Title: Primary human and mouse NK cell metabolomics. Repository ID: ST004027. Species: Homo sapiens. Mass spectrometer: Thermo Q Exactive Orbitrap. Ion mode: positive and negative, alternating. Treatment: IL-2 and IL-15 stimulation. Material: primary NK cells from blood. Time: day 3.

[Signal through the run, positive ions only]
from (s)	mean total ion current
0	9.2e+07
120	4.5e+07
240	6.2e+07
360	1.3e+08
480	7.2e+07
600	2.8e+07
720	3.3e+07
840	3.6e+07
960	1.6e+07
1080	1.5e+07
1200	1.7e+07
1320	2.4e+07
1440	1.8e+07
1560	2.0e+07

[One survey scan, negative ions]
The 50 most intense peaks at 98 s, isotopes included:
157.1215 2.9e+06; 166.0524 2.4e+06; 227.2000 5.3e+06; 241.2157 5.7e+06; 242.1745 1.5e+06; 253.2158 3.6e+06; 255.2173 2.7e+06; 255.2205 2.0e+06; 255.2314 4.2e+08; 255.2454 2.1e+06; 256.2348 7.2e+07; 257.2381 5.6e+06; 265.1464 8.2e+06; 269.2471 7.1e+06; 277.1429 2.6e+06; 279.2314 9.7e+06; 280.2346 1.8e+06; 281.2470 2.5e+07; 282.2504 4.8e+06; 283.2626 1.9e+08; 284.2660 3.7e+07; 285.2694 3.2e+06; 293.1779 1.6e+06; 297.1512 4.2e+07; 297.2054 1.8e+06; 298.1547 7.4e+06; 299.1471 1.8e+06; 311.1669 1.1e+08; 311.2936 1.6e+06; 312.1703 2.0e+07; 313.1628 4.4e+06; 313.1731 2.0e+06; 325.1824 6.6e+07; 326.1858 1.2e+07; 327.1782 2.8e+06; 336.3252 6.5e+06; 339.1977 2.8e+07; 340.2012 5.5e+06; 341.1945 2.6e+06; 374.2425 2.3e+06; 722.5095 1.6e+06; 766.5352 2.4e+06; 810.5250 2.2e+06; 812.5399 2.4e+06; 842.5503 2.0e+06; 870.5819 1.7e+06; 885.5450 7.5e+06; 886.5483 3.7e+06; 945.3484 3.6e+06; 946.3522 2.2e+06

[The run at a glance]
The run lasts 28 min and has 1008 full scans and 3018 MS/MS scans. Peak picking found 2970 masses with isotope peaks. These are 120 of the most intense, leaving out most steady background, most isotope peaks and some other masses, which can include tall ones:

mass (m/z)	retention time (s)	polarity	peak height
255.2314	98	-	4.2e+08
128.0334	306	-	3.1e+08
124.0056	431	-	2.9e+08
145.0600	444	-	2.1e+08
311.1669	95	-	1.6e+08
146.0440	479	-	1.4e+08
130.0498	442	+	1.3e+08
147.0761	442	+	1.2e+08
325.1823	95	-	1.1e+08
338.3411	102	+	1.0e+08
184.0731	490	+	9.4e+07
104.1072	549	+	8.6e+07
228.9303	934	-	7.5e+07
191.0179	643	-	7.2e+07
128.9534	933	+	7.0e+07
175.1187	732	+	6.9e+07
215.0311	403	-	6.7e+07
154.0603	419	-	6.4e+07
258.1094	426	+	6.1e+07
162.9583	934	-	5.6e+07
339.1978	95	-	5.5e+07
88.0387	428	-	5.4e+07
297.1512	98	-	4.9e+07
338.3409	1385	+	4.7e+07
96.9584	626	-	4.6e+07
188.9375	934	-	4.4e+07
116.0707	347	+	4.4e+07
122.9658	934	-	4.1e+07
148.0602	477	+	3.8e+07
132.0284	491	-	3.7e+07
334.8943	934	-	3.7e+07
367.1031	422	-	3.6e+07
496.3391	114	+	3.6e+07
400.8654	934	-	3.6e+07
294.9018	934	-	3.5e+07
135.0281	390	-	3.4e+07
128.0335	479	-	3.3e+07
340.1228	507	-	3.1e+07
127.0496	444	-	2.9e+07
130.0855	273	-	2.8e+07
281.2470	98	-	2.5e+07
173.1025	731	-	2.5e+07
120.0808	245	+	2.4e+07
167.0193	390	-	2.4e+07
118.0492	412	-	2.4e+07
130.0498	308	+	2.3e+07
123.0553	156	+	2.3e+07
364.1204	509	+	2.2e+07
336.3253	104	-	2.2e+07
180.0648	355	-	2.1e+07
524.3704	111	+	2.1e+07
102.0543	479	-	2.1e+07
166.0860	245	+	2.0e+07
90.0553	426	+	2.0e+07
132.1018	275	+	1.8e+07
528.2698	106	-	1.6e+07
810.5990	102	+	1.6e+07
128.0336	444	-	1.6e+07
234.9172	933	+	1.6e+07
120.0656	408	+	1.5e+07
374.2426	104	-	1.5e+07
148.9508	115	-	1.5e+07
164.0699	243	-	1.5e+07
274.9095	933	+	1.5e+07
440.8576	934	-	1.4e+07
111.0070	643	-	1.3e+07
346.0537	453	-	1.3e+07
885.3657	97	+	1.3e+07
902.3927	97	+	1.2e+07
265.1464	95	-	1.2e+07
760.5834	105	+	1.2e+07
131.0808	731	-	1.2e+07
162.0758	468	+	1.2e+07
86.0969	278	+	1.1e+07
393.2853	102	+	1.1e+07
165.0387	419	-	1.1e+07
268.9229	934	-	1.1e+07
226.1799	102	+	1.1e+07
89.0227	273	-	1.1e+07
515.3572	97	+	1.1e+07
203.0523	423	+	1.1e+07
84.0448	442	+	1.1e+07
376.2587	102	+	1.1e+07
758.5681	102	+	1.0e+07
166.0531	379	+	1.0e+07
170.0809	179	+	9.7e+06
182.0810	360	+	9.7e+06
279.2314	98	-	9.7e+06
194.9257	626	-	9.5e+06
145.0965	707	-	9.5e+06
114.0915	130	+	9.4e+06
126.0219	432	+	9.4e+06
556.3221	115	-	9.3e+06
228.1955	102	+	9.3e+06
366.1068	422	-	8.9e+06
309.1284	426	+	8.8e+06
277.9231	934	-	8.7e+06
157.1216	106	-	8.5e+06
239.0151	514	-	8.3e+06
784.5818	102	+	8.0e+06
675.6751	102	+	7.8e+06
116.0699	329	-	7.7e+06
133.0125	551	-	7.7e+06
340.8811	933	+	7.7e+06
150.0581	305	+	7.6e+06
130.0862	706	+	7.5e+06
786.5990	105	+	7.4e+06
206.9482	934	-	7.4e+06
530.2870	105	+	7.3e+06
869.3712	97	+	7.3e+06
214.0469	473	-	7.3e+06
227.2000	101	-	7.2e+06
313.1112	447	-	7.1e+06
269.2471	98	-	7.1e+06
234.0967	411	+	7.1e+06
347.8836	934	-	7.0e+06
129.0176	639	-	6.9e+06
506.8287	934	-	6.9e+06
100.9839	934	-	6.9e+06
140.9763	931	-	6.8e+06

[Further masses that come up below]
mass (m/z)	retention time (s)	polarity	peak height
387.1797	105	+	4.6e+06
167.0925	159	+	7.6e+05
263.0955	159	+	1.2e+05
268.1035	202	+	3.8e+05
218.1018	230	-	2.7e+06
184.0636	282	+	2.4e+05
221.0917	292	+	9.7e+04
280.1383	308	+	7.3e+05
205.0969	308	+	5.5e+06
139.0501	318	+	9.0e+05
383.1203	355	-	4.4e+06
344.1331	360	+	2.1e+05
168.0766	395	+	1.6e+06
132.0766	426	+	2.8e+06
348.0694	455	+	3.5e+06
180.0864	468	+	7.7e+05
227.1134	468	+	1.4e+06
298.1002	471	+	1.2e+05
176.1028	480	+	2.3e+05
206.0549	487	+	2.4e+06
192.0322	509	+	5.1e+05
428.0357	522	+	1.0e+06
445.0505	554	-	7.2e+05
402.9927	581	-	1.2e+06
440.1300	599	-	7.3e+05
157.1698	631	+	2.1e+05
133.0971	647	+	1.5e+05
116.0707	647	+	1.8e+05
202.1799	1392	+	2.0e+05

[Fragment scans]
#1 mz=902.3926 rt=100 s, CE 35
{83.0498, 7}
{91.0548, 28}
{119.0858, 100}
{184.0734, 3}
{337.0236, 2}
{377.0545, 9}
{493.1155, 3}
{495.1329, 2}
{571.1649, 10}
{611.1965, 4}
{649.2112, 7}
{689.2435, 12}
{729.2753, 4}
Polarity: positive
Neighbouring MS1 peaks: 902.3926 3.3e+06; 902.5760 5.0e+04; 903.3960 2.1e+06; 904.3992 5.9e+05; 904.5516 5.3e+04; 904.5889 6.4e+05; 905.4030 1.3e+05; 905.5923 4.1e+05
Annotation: Tentatively CC(C)(c1ccccc1)c1ccc(OP2(=O)OCC3(CO2)COP(=O)(Oc2ccc(C(C)(C)c4ccccc4)cc2C(C)(C)c2ccccc2)OC3)c(C(C)(C)c2ccccc2)c1 (C53H58O8P2, [M+NH4]+).
Peaks:
689.2435 = C38H43O8P2+
119.0858 = C9H11+
91.0548 = C7H7+
83.0498 = C5H7O+

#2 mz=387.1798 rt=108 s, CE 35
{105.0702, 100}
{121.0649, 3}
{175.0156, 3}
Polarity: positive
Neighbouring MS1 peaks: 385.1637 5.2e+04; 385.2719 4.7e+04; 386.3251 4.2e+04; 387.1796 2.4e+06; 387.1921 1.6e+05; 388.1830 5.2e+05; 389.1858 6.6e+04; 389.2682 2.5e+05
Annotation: Tentatively Cc1ccc(C2OC3COC(c4ccc(C)cc4)OC3C(C(O)CO)O2)cc1 (C22H26O6, [M+H]+).
Possible structures for C22H26O6 [M+H]+ (probability):
Cc1ccc(C2OC3COC(c4ccc(C)cc4)OC3C(C(O)CO)O2)cc1: 0.50
Cc1ccc(C2OCC(C3OC(c4ccc(C)cc4)OC3C(O)CO)O2)cc1: 0.05
Cc1ccc(C2OCC(C(O)C(O)C3COC(c4ccc(C)cc4)O3)O2)cc1: 0.04
none of these: 0.41
Peaks:
105.0702 = C8H9+

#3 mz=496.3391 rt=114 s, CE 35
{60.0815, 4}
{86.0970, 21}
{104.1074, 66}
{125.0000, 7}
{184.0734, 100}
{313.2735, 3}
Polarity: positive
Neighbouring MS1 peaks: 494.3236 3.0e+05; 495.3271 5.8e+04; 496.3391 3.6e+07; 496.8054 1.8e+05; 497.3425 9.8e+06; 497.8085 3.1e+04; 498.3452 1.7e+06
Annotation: Fragments are those of a lysophosphatidylcholine. Mass fits LPC 16:0, C24H50NO7P, as [M+H]+. Branching and the place of the chain on the backbone are not determined.
Peaks:
184.0734 = C5H15NO4P+
125.0000 = C2H6O4P+
104.1074 = C5H14NO+
86.0970 = C5H12N+
60.0815 = C3H10N+

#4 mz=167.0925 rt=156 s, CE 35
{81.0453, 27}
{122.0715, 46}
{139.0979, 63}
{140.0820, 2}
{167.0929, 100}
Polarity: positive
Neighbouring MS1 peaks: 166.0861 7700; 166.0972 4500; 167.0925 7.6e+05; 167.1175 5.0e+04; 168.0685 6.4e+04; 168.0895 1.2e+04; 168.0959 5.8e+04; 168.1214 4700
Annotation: Tentatively 4-amino-5-formamidomethyl-2-methylpyrimidine, Cc1ncc(CNC=O)c(N)n1 (C7H10N4O, [M+H]+).
Possible structures for C7H10N4O [M+H]+ (probability):
4-amino-5-formamidomethyl-2-methylpyrimidine, Cc1ncc(CNC=O)c(N)n1: 0.63
none of these: 0.37
Peaks:
167.0929 = precursor
139.0979 = C6H11N4+ (loss of CO)
122.0715 = C6H8N3+ (loss of CH3NO)
81.0453 = C4H5N2+ (loss of C3H6N2O)

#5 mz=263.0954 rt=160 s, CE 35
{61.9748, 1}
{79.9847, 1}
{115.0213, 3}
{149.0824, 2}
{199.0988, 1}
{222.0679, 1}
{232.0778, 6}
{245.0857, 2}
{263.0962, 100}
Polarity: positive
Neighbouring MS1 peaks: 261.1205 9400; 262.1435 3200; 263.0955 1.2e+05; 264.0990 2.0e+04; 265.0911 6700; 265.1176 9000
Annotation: [M+H]+ of C12H14N4OS: Thiochrome, CC1=C(CCO)SC2=Nc3nc(C)ncc3CN21. Class: Diazines.
Possible structures for C12H14N4OS [M+H]+ (probability):
Thiochrome, CC1=C(CCO)SC2=Nc3nc(C)ncc3CN21: 0.93
none of these: 0.07
Peaks:
263.0962 = precursor
245.0857 = C12H13N4S+ (loss of H2O)
199.0988 = C11H11N4+ (loss of CH4OS)
149.0824 = C7H9N4+ (loss of C5H6OS)
115.0213 = C5H7OS+ (loss of C7H8N4)

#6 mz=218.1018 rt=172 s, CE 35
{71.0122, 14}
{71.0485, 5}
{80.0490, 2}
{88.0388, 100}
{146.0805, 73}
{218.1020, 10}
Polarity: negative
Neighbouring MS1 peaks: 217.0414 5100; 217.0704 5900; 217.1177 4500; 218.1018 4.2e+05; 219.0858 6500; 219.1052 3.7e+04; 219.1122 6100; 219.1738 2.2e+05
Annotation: [M-H]- of C9H17NO5: pantothenic acid, CC(C)(CO)C(O)C(=O)NCCC(=O)O.

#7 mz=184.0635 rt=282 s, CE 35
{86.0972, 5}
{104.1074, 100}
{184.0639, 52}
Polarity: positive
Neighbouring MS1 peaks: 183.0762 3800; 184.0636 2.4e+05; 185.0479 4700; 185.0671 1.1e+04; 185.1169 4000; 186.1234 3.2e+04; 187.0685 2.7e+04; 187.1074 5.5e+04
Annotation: [M+H]+ of C5H13NO4S, probably choline sulfate, C[N+](C)(C)CCOS(=O)(=O)[O-]. Class: Organic sulfuric acids and derivatives.
Possible structures for C5H13NO4S [M+H]+ (probability):
choline sulfate, C[N+](C)(C)CCOS(=O)(=O)[O-]: 0.82
none of these: 0.18
Peaks:
184.0639 = precursor
104.1074 = C5H14NO+ choline
86.0972 = C5H12N+ (loss of H2O4S)

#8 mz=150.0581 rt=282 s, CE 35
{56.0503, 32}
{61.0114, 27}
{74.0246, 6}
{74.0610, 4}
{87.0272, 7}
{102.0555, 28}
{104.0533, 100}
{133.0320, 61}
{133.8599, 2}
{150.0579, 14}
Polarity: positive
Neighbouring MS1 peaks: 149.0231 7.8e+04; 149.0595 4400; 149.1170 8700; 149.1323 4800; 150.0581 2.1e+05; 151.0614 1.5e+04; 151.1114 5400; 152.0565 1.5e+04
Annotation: [M+H]+ of Methionine (C5H11NO2S); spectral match. CSCCC(N)C(=O)O Regioisomers cannot be ruled out by MS2.
Peaks:
150.0579 = precursor
133.0320 = C5H9O2S+ (loss of NH3)
104.0533 = C4H10NS+ (loss of CH2O2)
102.0555 = C4H8NO2+ (loss of CH4S)
87.0272 = C4H7S+ (loss of CH5NO2)
74.0610 = C3H8NO+ (loss of C2H4OS)
74.0246 = C2H4NO2+ (loss of C3H8S)
61.0114 = C2H5S+ (loss of C3H7NO2)
56.0503 = C3H6N+ (loss of C2H6O2S)

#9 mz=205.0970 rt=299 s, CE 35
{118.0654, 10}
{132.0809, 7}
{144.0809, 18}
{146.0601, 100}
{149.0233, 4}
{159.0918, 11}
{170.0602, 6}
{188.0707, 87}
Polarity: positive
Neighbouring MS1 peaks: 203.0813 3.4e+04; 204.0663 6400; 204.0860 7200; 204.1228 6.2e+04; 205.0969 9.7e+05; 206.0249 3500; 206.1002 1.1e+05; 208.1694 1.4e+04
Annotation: Putatively Tryptophan (C11H12N2O2, [M+H]+): NC(Cc1c[nH]c2ccccc12)C(=O)O Alternative with the same formula: O=C(O)CNCc1c[nH]c2ccccc12. Class: Organoheterocyclic compounds / Indoles and derivatives.
Peaks:
188.0707 = C11H10NO2+ (loss of NH3)
170.0602 = C11H8NO+ (loss of H2O + NH3)
159.0918 = C10H11N2+ (loss of CH2O2)
146.0601 = C9H8NO+ (loss of C2H5NO)
144.0809 = C10H10N+ (loss of CH3NO2)
132.0809 = C9H10N+ (loss of C2H3NO2)
118.0654 = C8H8N+ (loss of C3H5NO2)

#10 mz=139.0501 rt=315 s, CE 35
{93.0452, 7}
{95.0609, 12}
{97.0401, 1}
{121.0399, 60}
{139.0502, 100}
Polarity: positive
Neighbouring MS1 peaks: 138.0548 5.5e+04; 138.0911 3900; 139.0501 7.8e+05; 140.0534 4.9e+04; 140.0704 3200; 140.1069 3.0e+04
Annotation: Level 2: Urocanic acid | C6H6N2O2 | [M+H]+ | c1[nH]cnc1C=CC(=O)O.
Peaks:
139.0502 = precursor
121.0399 = C6H5N2O+ (loss of H2O)
97.0401 = C4H5N2O+ (loss of C2H2O)
95.0609 = C5H7N2+ (loss of CO2)
93.0452 = C5H5N2+ (loss of CH2O2)

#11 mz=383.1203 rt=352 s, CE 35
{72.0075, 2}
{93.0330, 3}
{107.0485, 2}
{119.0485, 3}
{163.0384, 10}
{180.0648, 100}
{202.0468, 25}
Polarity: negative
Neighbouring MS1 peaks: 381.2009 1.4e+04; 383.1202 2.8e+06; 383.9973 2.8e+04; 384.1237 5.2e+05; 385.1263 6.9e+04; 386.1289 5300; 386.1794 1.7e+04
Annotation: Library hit: Tyrosine; C9H11NO3; [2M+Na-2H]-; NC(Cc1ccc(O)cc1)C(=O)O.
Peaks:
180.0648 = C7H11NNaO3-
163.0384 = C7H8NaO3-
119.0485 = C6H8NaO-
93.0330 = C4H6NaO-

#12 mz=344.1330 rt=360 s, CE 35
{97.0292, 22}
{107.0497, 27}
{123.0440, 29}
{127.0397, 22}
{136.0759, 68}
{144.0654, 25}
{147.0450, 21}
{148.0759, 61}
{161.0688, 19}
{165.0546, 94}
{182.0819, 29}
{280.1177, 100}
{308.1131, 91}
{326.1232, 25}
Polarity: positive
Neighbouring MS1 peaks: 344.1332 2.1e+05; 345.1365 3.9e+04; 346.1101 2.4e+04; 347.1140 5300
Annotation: Likely N-Fructosyl tyrosine, O=C(O)C(Cc1ccc(O)cc1)NCC1(O)OC(CO)C(O)C1O or a close isomer (C15H21NO8, [M+H]+). Class: Carboxylic acids and derivatives.
Possible structures for C15H21NO8 [M+H]+ (probability):
N-(1-deoxy-fructopyranos-1-yl)-tyrosine betaine, O=C(O)C(Cc1ccc(O)cc1)NCC1(O)OCC(O)C(O)C1O: 0.16
N-Fructosyl tyrosine, O=C(O)C(Cc1ccc(O)cc1)NCC1(O)OC(CO)C(O)C1O: 0.16
O=C(O)C(Cc1ccc(O)cc1)NCC(=O)C(O)C(O)C(O)CO: 0.04
none of these: 0.64
Peaks:
326.1232 = C15H20NO7+ (loss of H2O)
308.1131 = C15H18NO6+ (loss of 2 H2O)
280.1177 = C14H18NO5+ (loss of CH2O2 + H2O)
182.0819 = C9H12NO3+ (loss of C6H10O5)
165.0546 = C9H9O3+ (loss of C6H13NO5)
148.0759 = C9H10NO+ (loss of C6H12O7)
147.0450 = C9H7O2+ (loss of C6H15NO6)
144.0654 = C6H10NO3+
136.0759 = C8H10NO+
127.0397 = C6H7O3+
123.0440 = C7H7O2+
107.0497 = C7H7O+
97.0292 = C5H5O2+

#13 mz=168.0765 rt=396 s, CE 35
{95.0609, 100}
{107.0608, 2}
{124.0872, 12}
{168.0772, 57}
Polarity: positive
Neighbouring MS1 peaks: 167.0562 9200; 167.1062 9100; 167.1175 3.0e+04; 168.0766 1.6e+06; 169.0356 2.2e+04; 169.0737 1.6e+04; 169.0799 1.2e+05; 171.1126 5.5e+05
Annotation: [M+H]+ of C7H9N3O2, probably Spinacine, O=C(O)C1Cc2[nH]cnc2CN1. Class: Carboxylic acids and derivatives.
Possible structures for C7H9N3O2 [M+H]+ (probability):
Spinacine, O=C(O)C1Cc2[nH]cnc2CN1: 0.86
none of these: 0.14
Peaks:
168.0772 = precursor
124.0872 = C6H10N3+ (loss of CO2)
95.0609 = C5H7N2+ (loss of C2H3NO2)

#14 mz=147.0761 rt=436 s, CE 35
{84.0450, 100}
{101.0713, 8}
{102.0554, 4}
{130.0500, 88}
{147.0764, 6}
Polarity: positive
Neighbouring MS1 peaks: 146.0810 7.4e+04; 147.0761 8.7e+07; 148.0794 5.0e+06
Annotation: [M+H]+ of C5H10N2O3; a weak lead is Glutamine, NC(=O)CCC(N)C(=O)O or something close to it. Class: Carboxylic acids and derivatives.
Possible structures for C5H10N2O3 [M+H]+ (probability):
Glutamine, NC(=O)CCC(N)C(=O)O: 0.46
none of these: 0.54
Peaks:
147.0764 = precursor
130.0500 = C5H8NO3+ (loss of NH3)
101.0713 = C4H9N2O+ (loss of CH2O2)
84.0450 = C4H6NO+ (loss of CH5NO2)

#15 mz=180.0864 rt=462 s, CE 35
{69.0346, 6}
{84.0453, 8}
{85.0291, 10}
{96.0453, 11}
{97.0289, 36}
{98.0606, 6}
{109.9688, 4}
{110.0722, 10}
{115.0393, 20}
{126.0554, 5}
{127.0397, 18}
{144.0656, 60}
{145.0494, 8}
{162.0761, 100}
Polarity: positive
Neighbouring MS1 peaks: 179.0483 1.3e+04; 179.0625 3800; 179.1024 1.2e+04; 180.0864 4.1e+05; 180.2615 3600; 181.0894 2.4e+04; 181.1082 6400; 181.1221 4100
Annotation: Likely Glucosamine, NC1C(O)OC(CO)C(O)C1O or a close isomer (C6H13NO5, [M+H]+).
Possible structures for C6H13NO5 [M+H]+ (probability):
Glucosamine, NC1C(O)OC(CO)C(O)C1O: 0.46
3-amino-3-deoxy-glucopyranose, NC1C(O)C(O)OC(CO)C1O: 0.17
2-amino-3,4,5,6-tetrahydroxyhexanal, NC(C=O)C(O)C(O)C(O)CO: 0.07
1-amino-3,4,5,6-tetrahydroxyhexan-2-one, NCC(=O)C(O)C(O)C(O)CO: 0.06
none of these: 0.24
Peaks:
162.0761 = C6H12NO4+ (loss of H2O)
145.0494 = C6H9O4+ (loss of H2O + NH3)
144.0656 = C6H10NO3+ (loss of 2 H2O)
127.0397 = C6H7O3+ (loss of 2 H2O + NH3)
126.0554 = C6H8NO2+ (loss of 3 H2O)
115.0393 = C5H7O3+
98.0606 = C5H8NO+
97.0289 = C5H5O2+
96.0453 = C5H6NO+
85.0291 = C4H5O2+
84.0453 = C4H6NO+
69.0346 = C4H5O+

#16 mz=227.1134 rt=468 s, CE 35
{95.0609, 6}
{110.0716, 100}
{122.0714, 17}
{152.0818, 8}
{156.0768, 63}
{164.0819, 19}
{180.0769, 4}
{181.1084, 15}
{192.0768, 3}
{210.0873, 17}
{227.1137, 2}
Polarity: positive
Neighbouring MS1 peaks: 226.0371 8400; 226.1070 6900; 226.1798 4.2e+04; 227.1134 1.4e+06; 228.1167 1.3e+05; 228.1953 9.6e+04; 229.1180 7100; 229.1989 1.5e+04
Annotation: C9H14N4O3, seen as [M+H]+. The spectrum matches Carnosine, [nH]1cncc1CC(NC(=O)CCN)C(=O)O (MSI level 2). Regioisomers cannot be ruled out by MS2.
Peaks:
227.1137 = precursor
210.0873 = C9H12N3O3+ (loss of NH3)
192.0768 = C9H10N3O2+ (loss of H2O + NH3)
181.1084 = C8H13N4O+ (loss of CH2O2)
180.0769 = C8H10N3O2+ (loss of CH5NO)
164.0819 = C8H10N3O+ (loss of CH5NO2)
156.0768 = C6H10N3O2+ (loss of C3H5NO)
152.0818 = C7H10N3O+ (loss of C2H5NO2)
122.0714 = C6H8N3+ (loss of C3H7NO3)
110.0716 = C5H8N3+ histidine immonium
95.0609 = C5H7N2+ (loss of C4H8N2O3)

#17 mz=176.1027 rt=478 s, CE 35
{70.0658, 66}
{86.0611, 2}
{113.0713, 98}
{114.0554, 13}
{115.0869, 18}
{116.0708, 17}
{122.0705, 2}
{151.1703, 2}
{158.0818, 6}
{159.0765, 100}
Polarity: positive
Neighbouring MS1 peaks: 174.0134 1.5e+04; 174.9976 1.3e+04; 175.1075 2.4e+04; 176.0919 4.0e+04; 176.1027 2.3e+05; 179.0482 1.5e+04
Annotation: C6H13N3O3, seen as [M+H]+. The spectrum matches Citrulline, NC(=O)NCCCC(N)C(=O)O (MSI level 2). Regioisomers cannot be ruled out by MS2. Compound class: Organic acids and derivatives > Carboxylic acids and derivatives.
Peaks:
159.0765 = C6H11N2O3+ (loss of NH3)
116.0708 = C5H10NO2+ (loss of CH4N2O)
115.0869 = C5H11N2O+ (loss of CH3NO2)
114.0554 = C5H8NO2+ (loss of CH6N2O)
113.0713 = C5H9N2O+ (loss of CH5NO2)
86.0611 = C4H8NO+ (loss of C2H6N2O2)
70.0658 = C4H8N+ (loss of C2H6N2O3)

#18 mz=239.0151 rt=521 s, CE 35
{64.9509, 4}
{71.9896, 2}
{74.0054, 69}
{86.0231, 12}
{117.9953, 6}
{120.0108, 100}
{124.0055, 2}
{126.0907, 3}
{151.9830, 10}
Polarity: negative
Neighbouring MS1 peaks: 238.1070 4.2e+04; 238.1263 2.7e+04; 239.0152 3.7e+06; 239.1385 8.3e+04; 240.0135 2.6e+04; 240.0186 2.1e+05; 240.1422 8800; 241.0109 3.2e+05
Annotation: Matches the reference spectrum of Cystine. Formula C6H12N2O4S2, ion [M-H]-, structure NC(CSSCC(N)C(=O)O)C(=O)O. Isomers are not excluded. Compound class: Organic acids and derivatives > Carboxylic acids and derivatives.

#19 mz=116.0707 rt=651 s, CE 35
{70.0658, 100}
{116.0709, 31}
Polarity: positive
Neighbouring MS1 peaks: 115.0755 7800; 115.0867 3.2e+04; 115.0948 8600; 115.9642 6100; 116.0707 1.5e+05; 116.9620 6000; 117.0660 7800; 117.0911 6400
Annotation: Tentatively Proline, O=C(O)C1CCCN1 (C5H9NO2, [M+H]+). Class: Carboxylic acids and derivatives.
Possible structures for C5H9NO2 [M+H]+ (probability):
Proline, O=C(O)C1CCCN1: 0.61
none of these: 0.39
Peaks:
116.0709 = precursor
70.0658 = C4H8N+ (loss of CH2O2)

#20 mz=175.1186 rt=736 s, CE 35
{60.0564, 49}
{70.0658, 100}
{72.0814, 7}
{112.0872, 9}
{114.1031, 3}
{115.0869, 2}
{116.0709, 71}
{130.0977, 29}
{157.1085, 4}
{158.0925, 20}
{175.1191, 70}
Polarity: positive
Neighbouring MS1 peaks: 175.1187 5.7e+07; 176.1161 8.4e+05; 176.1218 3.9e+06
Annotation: Neutral formula C6H14N4O2 ([M+H]+); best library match Arginine, SMILES N=C(N)NCCCC(N)C(=O)O. A positional isomer or stereoisomer could give the same spectrum. (Carboxylic acids and derivatives).
Peaks:
175.1191 = precursor
158.0925 = C6H12N3O2+ (loss of NH3)
157.1085 = C6H13N4O+ (loss of H2O)
130.0977 = C5H12N3O+ (loss of CH3NO)
116.0709 = C5H10NO2+ (loss of CH5N3)
115.0869 = C5H11N2O+ (loss of CH4N2O)
114.1031 = C5H12N3+ (loss of CH3NO2)
112.0872 = C5H10N3+ (loss of CH5NO2)
72.0814 = C4H10N+ (loss of C2H5N3O2)
70.0658 = C4H8N+ (loss of C2H7N3O2)

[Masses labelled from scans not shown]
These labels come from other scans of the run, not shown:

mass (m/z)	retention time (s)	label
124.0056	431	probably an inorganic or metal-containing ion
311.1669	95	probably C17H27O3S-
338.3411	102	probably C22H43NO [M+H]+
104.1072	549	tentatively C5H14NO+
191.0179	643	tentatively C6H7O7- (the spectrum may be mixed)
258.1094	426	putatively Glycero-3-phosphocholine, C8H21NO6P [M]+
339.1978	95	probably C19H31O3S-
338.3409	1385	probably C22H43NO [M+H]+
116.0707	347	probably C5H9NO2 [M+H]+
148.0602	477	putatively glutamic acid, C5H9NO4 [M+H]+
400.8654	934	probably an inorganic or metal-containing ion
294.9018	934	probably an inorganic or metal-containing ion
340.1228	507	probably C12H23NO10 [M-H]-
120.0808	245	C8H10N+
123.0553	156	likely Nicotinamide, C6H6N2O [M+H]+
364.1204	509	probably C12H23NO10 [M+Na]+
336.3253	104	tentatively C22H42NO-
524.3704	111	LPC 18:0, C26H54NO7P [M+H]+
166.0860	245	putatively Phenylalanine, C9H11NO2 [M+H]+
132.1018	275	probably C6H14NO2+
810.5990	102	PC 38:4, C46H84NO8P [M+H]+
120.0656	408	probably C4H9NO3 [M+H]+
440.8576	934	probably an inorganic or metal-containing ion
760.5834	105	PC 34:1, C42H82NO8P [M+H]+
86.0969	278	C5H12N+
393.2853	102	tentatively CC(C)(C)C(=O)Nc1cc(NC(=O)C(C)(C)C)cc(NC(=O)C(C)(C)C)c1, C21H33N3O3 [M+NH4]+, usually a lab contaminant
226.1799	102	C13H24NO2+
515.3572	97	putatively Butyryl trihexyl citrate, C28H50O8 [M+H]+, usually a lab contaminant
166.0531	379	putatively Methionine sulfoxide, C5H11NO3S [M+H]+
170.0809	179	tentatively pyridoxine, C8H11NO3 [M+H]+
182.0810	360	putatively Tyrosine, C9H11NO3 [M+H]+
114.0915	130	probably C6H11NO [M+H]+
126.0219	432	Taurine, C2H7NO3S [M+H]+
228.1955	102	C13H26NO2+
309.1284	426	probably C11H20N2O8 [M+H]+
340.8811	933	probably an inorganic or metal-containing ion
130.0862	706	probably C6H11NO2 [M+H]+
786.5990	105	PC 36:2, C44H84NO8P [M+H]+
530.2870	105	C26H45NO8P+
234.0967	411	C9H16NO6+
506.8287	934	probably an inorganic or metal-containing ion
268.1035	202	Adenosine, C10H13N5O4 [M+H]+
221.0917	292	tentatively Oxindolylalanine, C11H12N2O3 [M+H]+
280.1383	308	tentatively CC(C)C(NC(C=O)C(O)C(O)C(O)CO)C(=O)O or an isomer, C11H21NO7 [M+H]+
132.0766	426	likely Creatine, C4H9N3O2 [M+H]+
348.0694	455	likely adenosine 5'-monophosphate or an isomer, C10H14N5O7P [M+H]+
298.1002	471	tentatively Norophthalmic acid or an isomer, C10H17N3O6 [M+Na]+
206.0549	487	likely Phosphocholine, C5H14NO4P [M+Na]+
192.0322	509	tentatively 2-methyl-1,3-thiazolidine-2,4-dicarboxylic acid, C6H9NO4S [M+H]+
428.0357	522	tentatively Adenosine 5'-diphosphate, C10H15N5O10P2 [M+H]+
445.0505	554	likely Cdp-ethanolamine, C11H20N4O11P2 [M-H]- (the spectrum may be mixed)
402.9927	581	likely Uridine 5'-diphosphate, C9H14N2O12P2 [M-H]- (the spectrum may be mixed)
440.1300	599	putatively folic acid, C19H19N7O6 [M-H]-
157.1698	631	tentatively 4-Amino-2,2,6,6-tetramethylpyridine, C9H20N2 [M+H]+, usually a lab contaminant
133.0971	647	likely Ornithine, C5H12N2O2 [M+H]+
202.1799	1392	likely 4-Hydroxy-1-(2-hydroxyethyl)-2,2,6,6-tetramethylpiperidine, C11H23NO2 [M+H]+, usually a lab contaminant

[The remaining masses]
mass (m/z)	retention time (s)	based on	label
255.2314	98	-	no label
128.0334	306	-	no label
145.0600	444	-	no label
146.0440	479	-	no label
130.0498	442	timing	probably [M+H-NH3]+ of the molecule that gives 147.0761 (tentatively Glutamine or an isomer)
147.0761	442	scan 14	tentatively Glutamine or an isomer, C5H10N2O3 [M+H]+
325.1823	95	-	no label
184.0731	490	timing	probably [M+H]+ of the molecule that gives 206.0549 (likely Phosphocholine)
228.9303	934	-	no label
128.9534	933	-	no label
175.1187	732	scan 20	putatively Arginine, C6H14N4O2 [M+H]+
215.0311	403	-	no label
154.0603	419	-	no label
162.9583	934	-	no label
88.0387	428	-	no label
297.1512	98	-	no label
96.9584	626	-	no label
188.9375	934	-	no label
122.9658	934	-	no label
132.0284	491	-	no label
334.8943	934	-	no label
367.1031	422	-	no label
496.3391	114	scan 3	LPC 16:0, C24H50NO7P [M+H]+
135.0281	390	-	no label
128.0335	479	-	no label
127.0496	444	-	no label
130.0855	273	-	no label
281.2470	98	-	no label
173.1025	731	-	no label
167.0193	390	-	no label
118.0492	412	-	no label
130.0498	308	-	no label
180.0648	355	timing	probably [M-H]- of the molecule that gives 383.1203 (putatively Tyrosine)
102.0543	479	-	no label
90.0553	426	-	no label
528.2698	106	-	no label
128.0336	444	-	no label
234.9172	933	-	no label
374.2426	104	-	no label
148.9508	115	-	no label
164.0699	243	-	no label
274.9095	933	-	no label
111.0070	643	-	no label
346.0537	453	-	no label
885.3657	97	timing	probably [M+H]+ of the molecule that gives 902.3927 (C53H58O8P2), usually a lab contaminant
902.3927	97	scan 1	tentatively CC(C)(c1ccccc1)c1ccc(OP2(=O)OCC3(CO2)COP(=O)(Oc2ccc(C(C)(C)c4ccccc4)cc2C(C)(C)c2ccccc2)OC3)c(C(C)(C)c2ccccc2)c1, C53H58O8P2 [M+NH4]+, usually a lab contaminant
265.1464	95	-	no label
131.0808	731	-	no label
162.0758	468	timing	probably [M+H-H2O]+ of the molecule that gives 180.0864 (likely Glucosamine or an isomer)
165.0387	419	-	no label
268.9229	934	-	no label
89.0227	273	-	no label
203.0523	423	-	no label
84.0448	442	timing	probably an in-source fragment of the molecule that gives 147.0761 (tentatively Glutamine or an isomer)
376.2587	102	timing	probably [M+H]+ of the molecule that gives 393.2853 (C21H33N3O3), usually a lab contaminant
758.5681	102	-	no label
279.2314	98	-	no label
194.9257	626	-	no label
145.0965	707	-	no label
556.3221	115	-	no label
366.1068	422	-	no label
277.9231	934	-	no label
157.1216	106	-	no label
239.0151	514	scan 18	putatively Cystine, C6H12N2O4S2 [M-H]-
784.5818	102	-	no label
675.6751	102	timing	probably [2M+H]+ of the molecule that gives 338.3411 (C22H43NO)
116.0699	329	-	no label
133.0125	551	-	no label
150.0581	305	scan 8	putatively Methionine, C5H11NO2S [M+H]+
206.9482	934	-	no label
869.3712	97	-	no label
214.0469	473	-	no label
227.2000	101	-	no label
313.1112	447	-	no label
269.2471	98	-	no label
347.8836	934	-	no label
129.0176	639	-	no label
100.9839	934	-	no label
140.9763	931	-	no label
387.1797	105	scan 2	tentatively Cc1ccc(C2OC3COC(c4ccc(C)cc4)OC3C(C(O)CO)O2)cc1, C22H26O6 [M+H]+
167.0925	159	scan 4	tentatively 4-amino-5-formamidomethyl-2-methylpyrimidine, C7H10N4O [M+H]+
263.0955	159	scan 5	Thiochrome, C12H14N4OS [M+H]+
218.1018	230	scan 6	likely pantothenic acid, C9H17NO5 [M-H]-
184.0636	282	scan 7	likely choline sulfate, C5H13NO4S [M+H]+
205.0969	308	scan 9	putatively Tryptophan or an isomer, C11H12N2O2 [M+H]+
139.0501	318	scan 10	putatively Urocanic acid, C6H6N2O2 [M+H]+
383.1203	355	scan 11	putatively Tyrosine, C9H11NO3 [2M+Na-2H]-
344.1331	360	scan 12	likely N-Fructosyl tyrosine or an isomer, C15H21NO8 [M+H]+
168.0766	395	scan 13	likely Spinacine, C7H9N3O2 [M+H]+
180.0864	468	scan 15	likely Glucosamine or an isomer, C6H13NO5 [M+H]+
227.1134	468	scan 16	putatively Carnosine, C9H14N4O3 [M+H]+
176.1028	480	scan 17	putatively Citrulline, C6H13N3O3 [M+H]+
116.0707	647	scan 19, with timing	tentatively Proline, C5H9NO2 [M+H]+, though it may just be [M+H-NH3]+ of the molecule that gives 133.0971 (likely Ornithine)

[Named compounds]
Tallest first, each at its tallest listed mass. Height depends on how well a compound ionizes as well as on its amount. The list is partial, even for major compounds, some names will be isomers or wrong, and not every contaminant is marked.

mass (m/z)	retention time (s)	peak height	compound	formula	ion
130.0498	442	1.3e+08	tentatively Glutamine or an isomer	C5H10N2O3	probably [M+H-NH3]+
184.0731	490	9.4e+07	likely Phosphocholine	C5H14NO4P	probably [M+H]+
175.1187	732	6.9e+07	putatively Arginine	C6H14N4O2	[M+H]+
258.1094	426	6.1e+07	putatively Glycero-3-phosphocholine	C8H21NO6P	[M]+
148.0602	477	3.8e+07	putatively glutamic acid	C5H9NO4	[M+H]+
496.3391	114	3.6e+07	LPC 16:0	C24H50NO7P	[M+H]+
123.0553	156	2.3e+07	likely Nicotinamide	C6H6N2O	[M+H]+
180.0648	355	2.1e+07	putatively Tyrosine	C9H11NO3	probably [M-H]-
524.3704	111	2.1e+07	LPC 18:0	C26H54NO7P	[M+H]+
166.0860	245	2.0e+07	putatively Phenylalanine	C9H11NO2	[M+H]+
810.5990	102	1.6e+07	PC 38:4	C46H84NO8P	[M+H]+
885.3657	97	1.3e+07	tentatively CC(C)(c1ccccc1)c1ccc(OP2(=O)OCC3(CO2)COP(=O)(Oc2ccc(C(C)(C)c4ccccc4)cc2C(C)(C)c2ccccc2)OC3)c(C(C)(C)c2ccccc2)c1, usually a lab contaminant	C53H58O8P2	probably [M+H]+
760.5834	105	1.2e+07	PC 34:1	C42H82NO8P	[M+H]+
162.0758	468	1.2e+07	likely Glucosamine or an isomer	C6H13NO5	probably [M+H-H2O]+
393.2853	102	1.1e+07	tentatively CC(C)(C)C(=O)Nc1cc(NC(=O)C(C)(C)C)cc(NC(=O)C(C)(C)C)c1, usually a lab contaminant	C21H33N3O3	[M+NH4]+
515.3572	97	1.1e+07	putatively Butyryl trihexyl citrate, usually a lab contaminant	C28H50O8	[M+H]+
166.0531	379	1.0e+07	putatively Methionine sulfoxide	C5H11NO3S	[M+H]+
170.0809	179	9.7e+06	tentatively pyridoxine	C8H11NO3	[M+H]+
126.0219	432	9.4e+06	Taurine	C2H7NO3S	[M+H]+
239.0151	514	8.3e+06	putatively Cystine	C6H12N2O4S2	[M-H]-
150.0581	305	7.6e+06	putatively Methionine	C5H11NO2S	[M+H]+
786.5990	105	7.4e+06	PC 36:2	C44H84NO8P	[M+H]+
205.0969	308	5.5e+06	putatively Tryptophan or an isomer	C11H12N2O2	[M+H]+
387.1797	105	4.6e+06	tentatively Cc1ccc(C2OC3COC(c4ccc(C)cc4)OC3C(C(O)CO)O2)cc1	C22H26O6	[M+H]+
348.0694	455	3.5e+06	likely adenosine 5'-monophosphate or an isomer	C10H14N5O7P	[M+H]+
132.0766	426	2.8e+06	likely Creatine	C4H9N3O2	[M+H]+
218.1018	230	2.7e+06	likely pantothenic acid	C9H17NO5	[M-H]-
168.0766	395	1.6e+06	likely Spinacine	C7H9N3O2	[M+H]+
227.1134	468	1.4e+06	putatively Carnosine	C9H14N4O3	[M+H]+
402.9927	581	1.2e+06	likely Uridine 5'-diphosphate (the spectrum may be mixed)	C9H14N2O12P2	[M-H]-
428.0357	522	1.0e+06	tentatively Adenosine 5'-diphosphate	C10H15N5O10P2	[M+H]+
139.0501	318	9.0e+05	putatively Urocanic acid	C6H6N2O2	[M+H]+
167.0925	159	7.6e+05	tentatively 4-amino-5-formamidomethyl-2-methylpyrimidine	C7H10N4O	[M+H]+
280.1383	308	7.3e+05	tentatively CC(C)C(NC(C=O)C(O)C(O)C(O)CO)C(=O)O or an isomer	C11H21NO7	[M+H]+
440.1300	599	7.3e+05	putatively folic acid	C19H19N7O6	[M-H]-
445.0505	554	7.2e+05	likely Cdp-ethanolamine (the spectrum may be mixed)	C11H20N4O11P2	[M-H]-
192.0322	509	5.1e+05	tentatively 2-methyl-1,3-thiazolidine-2,4-dicarboxylic acid	C6H9NO4S	[M+H]+
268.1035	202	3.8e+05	Adenosine	C10H13N5O4	[M+H]+
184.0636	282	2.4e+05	likely choline sulfate	C5H13NO4S	[M+H]+
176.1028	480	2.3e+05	putatively Citrulline	C6H13N3O3	[M+H]+
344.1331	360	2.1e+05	likely N-Fructosyl tyrosine or an isomer	C15H21NO8	[M+H]+
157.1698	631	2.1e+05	tentatively 4-Amino-2,2,6,6-tetramethylpyridine, usually a lab contaminant	C9H20N2	[M+H]+
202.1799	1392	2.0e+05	likely 4-Hydroxy-1-(2-hydroxyethyl)-2,2,6,6-tetramethylpiperidine, usually a lab contaminant	C11H23NO2	[M+H]+
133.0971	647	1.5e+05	likely Ornithine	C5H12N2O2	[M+H]+
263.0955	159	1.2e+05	Thiochrome	C12H14N4OS	[M+H]+
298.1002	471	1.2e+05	tentatively Norophthalmic acid or an isomer	C10H17N3O6	[M+Na]+
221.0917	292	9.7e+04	tentatively Oxindolylalanine	C11H12N2O3	[M+H]+